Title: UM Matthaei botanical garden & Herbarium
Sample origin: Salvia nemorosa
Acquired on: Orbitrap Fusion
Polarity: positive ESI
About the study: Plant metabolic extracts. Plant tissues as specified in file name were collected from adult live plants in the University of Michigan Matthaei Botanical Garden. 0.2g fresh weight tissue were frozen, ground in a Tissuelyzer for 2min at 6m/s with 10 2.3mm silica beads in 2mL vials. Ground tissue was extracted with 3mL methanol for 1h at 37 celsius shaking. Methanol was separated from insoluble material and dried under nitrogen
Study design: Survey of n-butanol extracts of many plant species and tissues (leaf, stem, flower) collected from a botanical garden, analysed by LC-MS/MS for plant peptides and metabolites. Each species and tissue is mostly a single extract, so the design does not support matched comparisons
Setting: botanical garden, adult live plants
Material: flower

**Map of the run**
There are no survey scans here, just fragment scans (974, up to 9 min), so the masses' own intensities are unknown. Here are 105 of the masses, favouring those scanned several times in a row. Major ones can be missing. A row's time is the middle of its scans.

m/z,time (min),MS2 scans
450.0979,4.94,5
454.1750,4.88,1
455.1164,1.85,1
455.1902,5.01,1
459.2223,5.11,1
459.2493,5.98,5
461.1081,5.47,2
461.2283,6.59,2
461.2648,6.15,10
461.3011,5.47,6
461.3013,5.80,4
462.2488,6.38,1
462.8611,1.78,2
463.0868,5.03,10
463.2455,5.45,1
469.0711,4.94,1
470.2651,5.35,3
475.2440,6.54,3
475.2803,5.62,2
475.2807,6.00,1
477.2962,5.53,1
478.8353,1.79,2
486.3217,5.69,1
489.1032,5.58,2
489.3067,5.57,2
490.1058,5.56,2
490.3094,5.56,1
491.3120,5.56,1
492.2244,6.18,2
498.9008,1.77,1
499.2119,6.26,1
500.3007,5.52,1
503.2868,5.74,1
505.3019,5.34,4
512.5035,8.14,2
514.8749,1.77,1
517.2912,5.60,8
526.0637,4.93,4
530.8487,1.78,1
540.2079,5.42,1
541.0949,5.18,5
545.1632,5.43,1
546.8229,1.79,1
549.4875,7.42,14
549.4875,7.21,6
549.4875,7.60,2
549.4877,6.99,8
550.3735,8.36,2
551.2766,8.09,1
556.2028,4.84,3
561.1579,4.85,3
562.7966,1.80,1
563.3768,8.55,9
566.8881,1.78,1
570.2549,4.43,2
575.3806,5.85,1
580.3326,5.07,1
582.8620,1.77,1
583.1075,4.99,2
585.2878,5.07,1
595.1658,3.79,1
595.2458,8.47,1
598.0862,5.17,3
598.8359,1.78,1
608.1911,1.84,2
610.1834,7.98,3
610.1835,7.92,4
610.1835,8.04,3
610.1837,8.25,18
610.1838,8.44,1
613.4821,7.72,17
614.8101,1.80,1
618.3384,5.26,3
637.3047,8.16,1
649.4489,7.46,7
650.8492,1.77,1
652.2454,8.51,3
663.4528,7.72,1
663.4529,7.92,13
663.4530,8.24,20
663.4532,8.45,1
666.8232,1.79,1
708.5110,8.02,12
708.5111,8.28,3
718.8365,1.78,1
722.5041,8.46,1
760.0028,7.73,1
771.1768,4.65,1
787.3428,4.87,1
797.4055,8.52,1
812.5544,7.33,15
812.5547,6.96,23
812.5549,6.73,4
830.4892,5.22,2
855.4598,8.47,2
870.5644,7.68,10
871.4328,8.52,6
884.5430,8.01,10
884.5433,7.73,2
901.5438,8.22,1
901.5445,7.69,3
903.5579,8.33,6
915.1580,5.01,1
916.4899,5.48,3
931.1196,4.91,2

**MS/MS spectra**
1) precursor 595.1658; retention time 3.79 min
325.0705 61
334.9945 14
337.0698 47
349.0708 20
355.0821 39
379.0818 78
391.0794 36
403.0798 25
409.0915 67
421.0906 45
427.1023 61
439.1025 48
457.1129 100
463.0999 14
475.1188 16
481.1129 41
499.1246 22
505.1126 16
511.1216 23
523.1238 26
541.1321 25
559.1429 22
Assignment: Fragment formulas: 457.1129 C23H21O10+, 427.1023 C22H19O9+, 337.0698 C19H13O6+, 325.0705 C18H13O6+. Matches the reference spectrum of Vicenin 2. Formula C27H30O15, ion [M+H]+, structure O=c1cc(-c2ccc(O)cc2)oc2c(C3OC(CO)C(O)C(O)C3O)c(O)c(C3OC(CO)C(O)C(O)C3O)c(O)c12. (Phenylpropanoids and polyketides / Flavonoids)

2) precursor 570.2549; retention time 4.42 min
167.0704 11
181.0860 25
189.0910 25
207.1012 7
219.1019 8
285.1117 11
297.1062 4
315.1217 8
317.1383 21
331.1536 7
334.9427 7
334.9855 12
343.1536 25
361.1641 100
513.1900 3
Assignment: [M+NH4]+ of C27H36O12; a weak lead is COc1cc(C2Oc3c(OC)cc(CCCO)cc3C2COC2OC(CO)C(O)C(O)C2O)cc(OC)c1O or something close to it. Likely class: 2-arylbenzofuran flavonoids.

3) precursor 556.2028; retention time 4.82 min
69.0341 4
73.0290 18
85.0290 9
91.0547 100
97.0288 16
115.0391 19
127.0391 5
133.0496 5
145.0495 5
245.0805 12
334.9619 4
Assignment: Assigned ions: 115.0391 C5H7O3+, 91.0547 C7H7+, 73.0290 C3H5O2+. Ion C25H34NO13+, likely [M+NH4]+ of C25H30O13; structure open.
Chance of each structure for C25H30O13 [M+NH4]+: O=C(OCc1ccccc1)c1cc(O)ccc1OC1OC(COC2OCC(O)C(O)C2O)C(O)C(O)C1O (in silico) (8%); O=C(OCc1ccccc1)c1c(O)cccc1OC1OC(COC2OCC(O)C(O)C2O)C(O)C(O)C1O (in silico) (5%); O=C(OCc1ccccc1)c1ccc(OC2OC(COC3OCC(O)C(O)C3O)C(O)C(O)C2O)cc1O (4%); something else (83%)

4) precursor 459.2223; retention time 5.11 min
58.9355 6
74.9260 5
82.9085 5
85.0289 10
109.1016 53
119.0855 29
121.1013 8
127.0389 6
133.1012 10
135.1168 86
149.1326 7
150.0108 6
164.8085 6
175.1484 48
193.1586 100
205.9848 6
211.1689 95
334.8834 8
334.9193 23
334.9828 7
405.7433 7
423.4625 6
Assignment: Losses from the precursor: C12H20O10 to 135.1168. Assigned product ions: 211.1689 C13H23O2+, 193.1586 C13H21O+, 135.1168 C10H15+. [M+H]+ of C22H34O10; a weak lead is CC1=CC(=O)CC(C)(C)C1CCC(C)OC1OC(COC(=O)CC(=O)O)C(O)C(O)C1O or something close to it. Likely class: Fatty Acyls.

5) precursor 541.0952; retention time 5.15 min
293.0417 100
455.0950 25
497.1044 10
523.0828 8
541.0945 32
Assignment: Losses from the precursor: C3H2O3 to 455.0950. [M+Na]+ of C24H22O13; probably O=C(O)CC(=O)OCC1OC(Oc2cc(O)c3c(=O)cc(-c4ccc(O)cc4)oc3c2)C(O)C(O)C1O or a near isomer.
Chance of each structure for C24H22O13 [M+Na]+: O=C(O)CC(=O)OCC1OC(Oc2cc(O)c3c(=O)cc(-c4ccc(O)cc4)oc3c2)C(O)C(O)C1O (16%); Malonylgenistin, O=C(O)CC(=O)OCC1OC(Oc2cc(O)c3c(=O)c(-c4ccc(O)cc4)coc3c2)C(O)C(O)C1O (6%); something else (78%)

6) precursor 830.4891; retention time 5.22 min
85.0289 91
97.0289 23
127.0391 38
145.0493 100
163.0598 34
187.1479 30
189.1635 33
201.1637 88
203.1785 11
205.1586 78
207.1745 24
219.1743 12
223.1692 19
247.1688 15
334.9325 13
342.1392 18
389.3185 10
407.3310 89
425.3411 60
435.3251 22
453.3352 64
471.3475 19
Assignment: Assigned ions: 145.0493 C6H9O4+, 85.0289 C4H5O2+. [M+NH4]+ of C42H68O15; a weak lead is CC1(C)CCC2(C(=O)OC3OC(CO)C(O)C(O)C3OC3OC(CO)C(O)C(O)C3O)CCC3(C)C(=CCC4C5(C)CC(O)C(O)C(C)(C)C5CCC43C)C2C1O or something close to it. Likely class: Prenol lipids.
Chance of each structure for C42H68O15 [M+NH4]+: CC1(C)CCC2(C(=O)OC3OC(CO)C(O)C(O)C3OC3OC(CO)C(O)C(O)C3O)CCC3(C)C(=CCC4C5(C)CC(O)C(O)C(C)(C)C5CCC43C)C2C1O (33%); CC1(C)CCC2(C(=O)OC3OC(COC4OC(CO)C(O)C(O)C4O)C(O)C(O)C3O)CCC3(C)C(=CCC4C5(C)CC(O)C(O)C(C)(C)C5CCC43C)C2C1O (3%); something else (64%)

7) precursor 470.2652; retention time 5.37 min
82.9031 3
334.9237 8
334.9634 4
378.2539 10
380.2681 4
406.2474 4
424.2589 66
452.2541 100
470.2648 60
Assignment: Losses from the precursor: H2O to 452.2541, CH2O2 to 424.2589. Assigned product ions: 452.2541 C26H34N3O4+, 424.2589 C25H34N3O3+, 378.2539 C24H32N3O+. Ion C26H36N3O5+, likely [M+H]+ of C26H35N3O5; structure open.

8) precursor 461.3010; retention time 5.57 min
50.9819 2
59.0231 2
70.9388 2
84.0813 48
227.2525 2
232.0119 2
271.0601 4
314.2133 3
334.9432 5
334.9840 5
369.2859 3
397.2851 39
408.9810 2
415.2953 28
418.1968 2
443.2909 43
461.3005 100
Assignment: Formula C26H40N2O5 ([M+H]+), rings plus double bonds: 8. No structure assigned.

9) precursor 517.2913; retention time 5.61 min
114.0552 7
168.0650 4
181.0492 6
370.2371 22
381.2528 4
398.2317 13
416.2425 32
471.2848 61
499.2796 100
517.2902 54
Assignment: Fragment formulas: 499.2796 C28H39N2O6+, 471.2848 C27H39N2O5+, 416.2425 C24H34NO5+, 398.2317 C24H32NO4+, 370.2371 C23H32NO3+, 114.0552 C5H8NO2+. Level 4: C28H40N2O7 | [M+H]+.

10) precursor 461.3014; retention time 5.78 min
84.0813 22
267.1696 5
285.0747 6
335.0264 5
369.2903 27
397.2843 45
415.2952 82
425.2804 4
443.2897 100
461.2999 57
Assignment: Fragments: 443.2897 C26H39N2O4+, 415.2952 C25H39N2O3+, 397.2843 C25H37N2O2+, 369.2903 C24H37N2O+. C26H41N2O5+ fits the precursor's mass; [M+H]+ of C26H40N2O5. Structure not assigned.

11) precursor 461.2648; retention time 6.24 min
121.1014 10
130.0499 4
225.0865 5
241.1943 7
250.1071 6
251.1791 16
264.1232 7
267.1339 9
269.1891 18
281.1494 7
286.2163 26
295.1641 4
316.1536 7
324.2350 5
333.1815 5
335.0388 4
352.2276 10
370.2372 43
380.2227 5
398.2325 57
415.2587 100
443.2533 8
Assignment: Peaks explained: 415.2587 C24H35N2O4+, 398.2325 C24H32NO4+, 370.2372 C23H32NO3+, 286.2163 C19H28NO+. Ion C25H37N2O6+, likely [M+H]+ of C25H36N2O6; structure open. Likely class: Carboxylic acids and derivatives.

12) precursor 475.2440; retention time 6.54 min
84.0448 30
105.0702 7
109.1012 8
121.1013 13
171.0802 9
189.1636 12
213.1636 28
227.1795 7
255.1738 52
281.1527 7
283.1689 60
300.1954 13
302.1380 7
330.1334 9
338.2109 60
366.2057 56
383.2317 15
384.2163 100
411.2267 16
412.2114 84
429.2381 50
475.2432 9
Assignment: Fragment formulas: 412.2114 C24H30NO5+, 384.2163 C23H30NO4+, 366.2057 C23H28NO3+, 338.2109 C22H28NO2+, 283.1689 C19H23O2+, 255.1738 C18H23O+. Ion C25H35N2O7+, likely [M+H]+ of C25H34N2O7; structure open. Likely class: Carboxylic acids and derivatives.

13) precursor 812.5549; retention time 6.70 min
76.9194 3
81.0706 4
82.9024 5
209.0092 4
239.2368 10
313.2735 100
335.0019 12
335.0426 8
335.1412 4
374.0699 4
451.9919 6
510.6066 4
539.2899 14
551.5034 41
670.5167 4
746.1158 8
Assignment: Peaks explained: 551.5034 C35H67O4+, 539.2899 C25H47O10S+, 335.0426 C12H15O9S+, 313.2735 C19H37O3+, 239.2368 C16H31O+, 209.0092 C9H5O6+. SQDG 16:0_16:0, C41H78O12S, [M+NH4]+; sulfoquinovosyldiacylglycerol by its class-specific fragments.

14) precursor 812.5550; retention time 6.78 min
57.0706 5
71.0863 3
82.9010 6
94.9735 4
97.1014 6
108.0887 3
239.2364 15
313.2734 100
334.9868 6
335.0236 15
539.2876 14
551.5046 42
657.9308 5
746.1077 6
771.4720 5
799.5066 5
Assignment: Peaks explained: 551.5046 C35H67O4+, 313.2734 C19H37O3+. sulfoquinovosyldiacylglycerol; SQDG 16:0_16:0; C41H78O12S; [M+NH4]+. Branching and the place of the chain on the backbone are not determined.

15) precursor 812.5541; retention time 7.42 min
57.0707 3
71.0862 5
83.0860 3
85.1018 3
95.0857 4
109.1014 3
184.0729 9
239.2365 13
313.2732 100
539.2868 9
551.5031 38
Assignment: Fragment formulas: 551.5031 C35H67O4+, 539.2868 C25H47O10S+, 313.2732 C19H37O3+, 239.2365 C16H31O+, 95.0857 C7H11+, 71.0862 C5H11+. sulfoquinovosyldiacylglycerol; SQDG 16:0_16:0; C41H78O12S; [M+NH4]+. Branching and the place of the chain on the backbone are not determined.

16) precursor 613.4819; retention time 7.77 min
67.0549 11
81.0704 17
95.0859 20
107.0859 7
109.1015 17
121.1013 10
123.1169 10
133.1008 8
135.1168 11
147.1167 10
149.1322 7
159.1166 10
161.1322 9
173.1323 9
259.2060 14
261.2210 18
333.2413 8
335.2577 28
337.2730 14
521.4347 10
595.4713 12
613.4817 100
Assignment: Fragments: 335.2577 C21H35O3+, 261.2210 C18H29O+, 259.2060 C18H27O+, 109.1015 C8H13+, 95.0859 C7H11+, 81.0704 C6H9+. Ion C39H65O5+, likely [M+H]+ of C39H64O5; structure open. Likely class: Glycerolipids.

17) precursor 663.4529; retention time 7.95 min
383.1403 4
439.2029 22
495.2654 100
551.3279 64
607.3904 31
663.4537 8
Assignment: Neutral losses: C4H8 (butene) to 607.3904. C42H63O4P, seen as [M+H]+. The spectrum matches Tris(2,4-di-tert-butylphenyl)phosphate, CC(C)(C)c1ccc(OP(=O)(Oc2ccc(C(C)(C)C)cc2C(C)(C)C)Oc2ccc(C(C)(C)C)cc2C(C)(C)C)c(C(C)(C)C)c1 (MSI level 2). A positional isomer or stereoisomer could give the same spectrum.

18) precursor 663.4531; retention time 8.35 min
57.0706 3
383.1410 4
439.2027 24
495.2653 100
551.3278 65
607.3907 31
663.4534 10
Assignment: Tris(2,4-di-tert-butylphenyl)phosphate, C42H63O4P, [M+H]+, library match (level 2). SMILES CC(C)(C)c1ccc(OP(=O)(Oc2ccc(C(C)(C)C)cc2C(C)(C)C)Oc2ccc(C(C)(C)C)cc2C(C)(C)C)c(C(C)(C)C)c1. Belongs to Organic phosphoric acids and derivatives.

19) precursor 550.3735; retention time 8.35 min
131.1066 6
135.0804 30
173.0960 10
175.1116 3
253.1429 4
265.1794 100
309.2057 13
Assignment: Assigned ions: 309.2057 C18H29O4+, 265.1794 C16H25O3+, 135.0804 C9H11O+. [M+NH4]+ of C31H48O7; best candidate, uncertain: CCCCOCCOCC(O)COc1ccc(C(C)(C)c2ccc(OCC(O)COCCCC)cc2)cc1.
Chance of each structure for C31H48O7 [M+NH4]+: CCCCOCCOCC(O)COc1ccc(C(C)(C)c2ccc(OCC(O)COCCCC)cc2)cc1 (65%); CC(C)COCCOCC(O)COc1ccc(C(C)(C)c2ccc(OCC(O)COCC(C)C)cc2)cc1 (in silico) (3%); something else (32%)

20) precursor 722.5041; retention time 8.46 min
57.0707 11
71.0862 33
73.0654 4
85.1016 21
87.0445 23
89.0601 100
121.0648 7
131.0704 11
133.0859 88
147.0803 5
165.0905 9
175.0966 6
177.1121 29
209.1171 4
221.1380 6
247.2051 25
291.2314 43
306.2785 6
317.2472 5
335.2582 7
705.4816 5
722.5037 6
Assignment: [M+NH4]+ of C37H68O12; a weak lead is CCCCCCCCCc1ccc(OCCOCCOCCOCCOCCOCCOCCOCCOCCOCCOCCO)cc1 or something close to it.
Chance of each structure for C37H68O12 [M+NH4]+: CCCCCCCCCc1ccc(OCCOCCOCCOCCOCCOCCOCCOCCOCCOCCOCCO)cc1 (37%); CCCCCCC(C)(C)c1ccc(OCCOCCOCCOCCOCCOCCOCCOCCOCCOCCOCCO)cc1 (11%); CCC(C)CCC(CC)c1ccc(OCCOCCOCCOCCOCCOCCOCCOCCOCCOCCOCCO)cc1 (6%); something else (46%)

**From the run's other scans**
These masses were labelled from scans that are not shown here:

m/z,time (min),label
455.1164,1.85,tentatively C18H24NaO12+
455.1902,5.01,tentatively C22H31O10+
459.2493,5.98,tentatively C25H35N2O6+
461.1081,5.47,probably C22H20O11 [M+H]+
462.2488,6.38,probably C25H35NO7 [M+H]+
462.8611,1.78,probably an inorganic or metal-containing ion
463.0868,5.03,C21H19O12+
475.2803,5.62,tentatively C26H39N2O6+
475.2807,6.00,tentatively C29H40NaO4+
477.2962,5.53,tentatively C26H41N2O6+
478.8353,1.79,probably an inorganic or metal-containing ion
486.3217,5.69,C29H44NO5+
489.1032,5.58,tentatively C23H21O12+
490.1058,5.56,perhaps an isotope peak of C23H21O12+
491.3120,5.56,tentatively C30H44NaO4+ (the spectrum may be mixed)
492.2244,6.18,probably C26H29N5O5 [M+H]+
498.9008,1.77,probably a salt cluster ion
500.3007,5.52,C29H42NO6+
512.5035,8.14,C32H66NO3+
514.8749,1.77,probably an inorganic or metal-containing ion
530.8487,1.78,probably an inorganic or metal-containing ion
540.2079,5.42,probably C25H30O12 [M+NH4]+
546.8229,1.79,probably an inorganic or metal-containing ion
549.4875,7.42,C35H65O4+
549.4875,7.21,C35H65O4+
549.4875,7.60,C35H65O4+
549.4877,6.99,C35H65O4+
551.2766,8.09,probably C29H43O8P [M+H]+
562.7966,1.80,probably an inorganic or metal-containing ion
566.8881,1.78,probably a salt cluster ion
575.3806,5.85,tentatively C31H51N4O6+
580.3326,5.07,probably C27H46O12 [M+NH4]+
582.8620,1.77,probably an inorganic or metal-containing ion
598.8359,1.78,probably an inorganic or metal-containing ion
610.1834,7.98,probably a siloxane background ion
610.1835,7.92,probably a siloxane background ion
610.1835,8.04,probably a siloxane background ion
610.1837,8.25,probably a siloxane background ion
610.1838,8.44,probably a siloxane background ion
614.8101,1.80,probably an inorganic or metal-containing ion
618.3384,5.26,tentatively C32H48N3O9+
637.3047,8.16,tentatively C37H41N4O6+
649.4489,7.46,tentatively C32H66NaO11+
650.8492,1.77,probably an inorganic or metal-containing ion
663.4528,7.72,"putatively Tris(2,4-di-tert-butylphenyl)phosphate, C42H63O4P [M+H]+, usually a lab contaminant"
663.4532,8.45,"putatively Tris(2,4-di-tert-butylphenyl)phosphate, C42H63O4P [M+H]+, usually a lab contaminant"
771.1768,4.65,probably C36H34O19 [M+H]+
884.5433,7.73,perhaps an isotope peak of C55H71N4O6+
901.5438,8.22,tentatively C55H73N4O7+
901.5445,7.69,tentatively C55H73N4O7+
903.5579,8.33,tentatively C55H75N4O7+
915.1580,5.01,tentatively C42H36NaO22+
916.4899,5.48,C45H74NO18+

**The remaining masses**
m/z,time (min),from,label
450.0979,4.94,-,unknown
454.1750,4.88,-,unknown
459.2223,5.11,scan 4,"tentatively CC1=CC(=O)CC(C)(C)C1CCC(C)OC1OC(COC(=O)CC(=O)O)C(O)C(O)C1O or an isomer, C22H34O10 [M+H]+"
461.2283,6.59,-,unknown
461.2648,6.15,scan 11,probably C25H36N2O6 [M+H]+
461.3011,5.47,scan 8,probably C26H40N2O5 [M+H]+
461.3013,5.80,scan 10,probably C26H40N2O5 [M+H]+
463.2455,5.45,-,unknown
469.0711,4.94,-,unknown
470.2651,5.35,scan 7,probably C26H35N3O5 [M+H]+
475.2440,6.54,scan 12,probably C25H34N2O7 [M+H]+
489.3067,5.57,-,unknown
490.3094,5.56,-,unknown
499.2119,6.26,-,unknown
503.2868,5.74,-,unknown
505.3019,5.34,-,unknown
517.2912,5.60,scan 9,probably C28H40N2O7 [M+H]+
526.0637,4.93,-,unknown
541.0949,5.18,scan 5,"likely O=C(O)CC(=O)OCC1OC(Oc2cc(O)c3c(=O)cc(-c4ccc(O)cc4)oc3c2)C(O)C(O)C1O or an isomer, C24H22O13 [M+Na]+"
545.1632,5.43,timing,probably [M+Na]+ of the molecule that gives 540.2079 (C25H30O12)
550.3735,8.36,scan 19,"tentatively CCCCOCCOCC(O)COc1ccc(C(C)(C)c2ccc(OCC(O)COCCCC)cc2)cc1, C31H48O7 [M+NH4]+, usually a lab contaminant"
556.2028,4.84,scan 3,probably C25H30O13 [M+NH4]+
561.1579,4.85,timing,probably [M+Na]+ of the molecule that gives 556.2028 (C25H30O13)
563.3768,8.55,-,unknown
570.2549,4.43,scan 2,"tentatively COc1cc(C2Oc3c(OC)cc(CCCO)cc3C2COC2OC(CO)C(O)C(O)C2O)cc(OC)c1O or an isomer, C27H36O12 [M+NH4]+"
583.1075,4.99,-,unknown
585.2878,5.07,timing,probably [M+Na]+ of the molecule that gives 580.3326 (C27H46O12)
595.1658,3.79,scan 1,"putatively Vicenin 2, C27H30O15 [M+H]+"
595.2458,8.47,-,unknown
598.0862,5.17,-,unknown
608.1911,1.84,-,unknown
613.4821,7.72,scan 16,probably C39H64O5 [M+H]+
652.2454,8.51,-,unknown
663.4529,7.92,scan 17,"putatively Tris(2,4-di-tert-butylphenyl)phosphate, C42H63O4P [M+H]+, usually a lab contaminant"
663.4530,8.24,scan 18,"putatively Tris(2,4-di-tert-butylphenyl)phosphate, C42H63O4P [M+H]+, usually a lab contaminant"
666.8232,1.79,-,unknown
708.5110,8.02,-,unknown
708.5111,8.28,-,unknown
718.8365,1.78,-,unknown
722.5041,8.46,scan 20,"tentatively CCCCCCCCCc1ccc(OCCOCCOCCOCCOCCOCCOCCOCCOCCOCCOCCO)cc1 or an isomer, C37H68O12 [M+NH4]+, usually a lab contaminant"
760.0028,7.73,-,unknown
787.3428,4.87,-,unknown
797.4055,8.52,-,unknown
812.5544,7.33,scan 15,"SQDG 16:0_16:0, C41H78O12S [M+NH4]+"
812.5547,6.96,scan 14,"SQDG 16:0_16:0, C41H78O12S [M+NH4]+"
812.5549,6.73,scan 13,"SQDG 16:0_16:0, C41H78O12S [M+NH4]+"
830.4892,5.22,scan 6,"tentatively CC1(C)CCC2(C(=O)OC3OC(CO)C(O)C(O)C3OC3OC(CO)C(O)C(O)C3O)CCC3(C)C(=CCC4C5(C)CC(O)C(O)C(C)(C)C5CCC43C)C2C1O or an isomer, C42H68O15 [M+NH4]+"
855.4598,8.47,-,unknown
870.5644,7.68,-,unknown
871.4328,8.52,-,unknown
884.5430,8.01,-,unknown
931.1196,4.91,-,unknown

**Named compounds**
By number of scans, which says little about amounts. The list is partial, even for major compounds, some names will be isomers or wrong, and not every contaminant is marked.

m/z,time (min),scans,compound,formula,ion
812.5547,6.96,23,SQDG 16:0_16:0,C41H78O12S,[M+NH4]+
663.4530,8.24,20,"putatively Tris(2,4-di-tert-butylphenyl)phosphate, usually a lab contaminant",C42H63O4P,[M+H]+
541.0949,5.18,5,likely O=C(O)CC(=O)OCC1OC(Oc2cc(O)c3c(=O)cc(-c4ccc(O)cc4)oc3c2)C(O)C(O)C1O or an isomer,C24H22O13,[M+Na]+
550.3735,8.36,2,"tentatively CCCCOCCOCC(O)COc1ccc(C(C)(C)c2ccc(OCC(O)COCCCC)cc2)cc1, usually a lab contaminant",C31H48O7,[M+NH4]+
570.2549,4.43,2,tentatively COc1cc(C2Oc3c(OC)cc(CCCO)cc3C2COC2OC(CO)C(O)C(O)C2O)cc(OC)c1O or an isomer,C27H36O12,[M+NH4]+
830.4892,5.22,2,tentatively CC1(C)CCC2(C(=O)OC3OC(CO)C(O)C(O)C3OC3OC(CO)C(O)C(O)C3O)CCC3(C)C(=CCC4C5(C)CC(O)C(O)C(C)(C)C5CCC43C)C2C1O or an isomer,C42H68O15,[M+NH4]+
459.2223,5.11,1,tentatively CC1=CC(=O)CC(C)(C)C1CCC(C)OC1OC(COC(=O)CC(=O)O)C(O)C(O)C1O or an isomer,C22H34O10,[M+H]+
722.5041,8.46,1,"tentatively CCCCCCCCCc1ccc(OCCOCCOCCOCCOCCOCCOCCOCCOCCOCCOCCO)cc1 or an isomer, usually a lab contaminant",C37H68O12,[M+NH4]+
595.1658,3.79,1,putatively Vicenin 2,C27H30O15,[M+H]+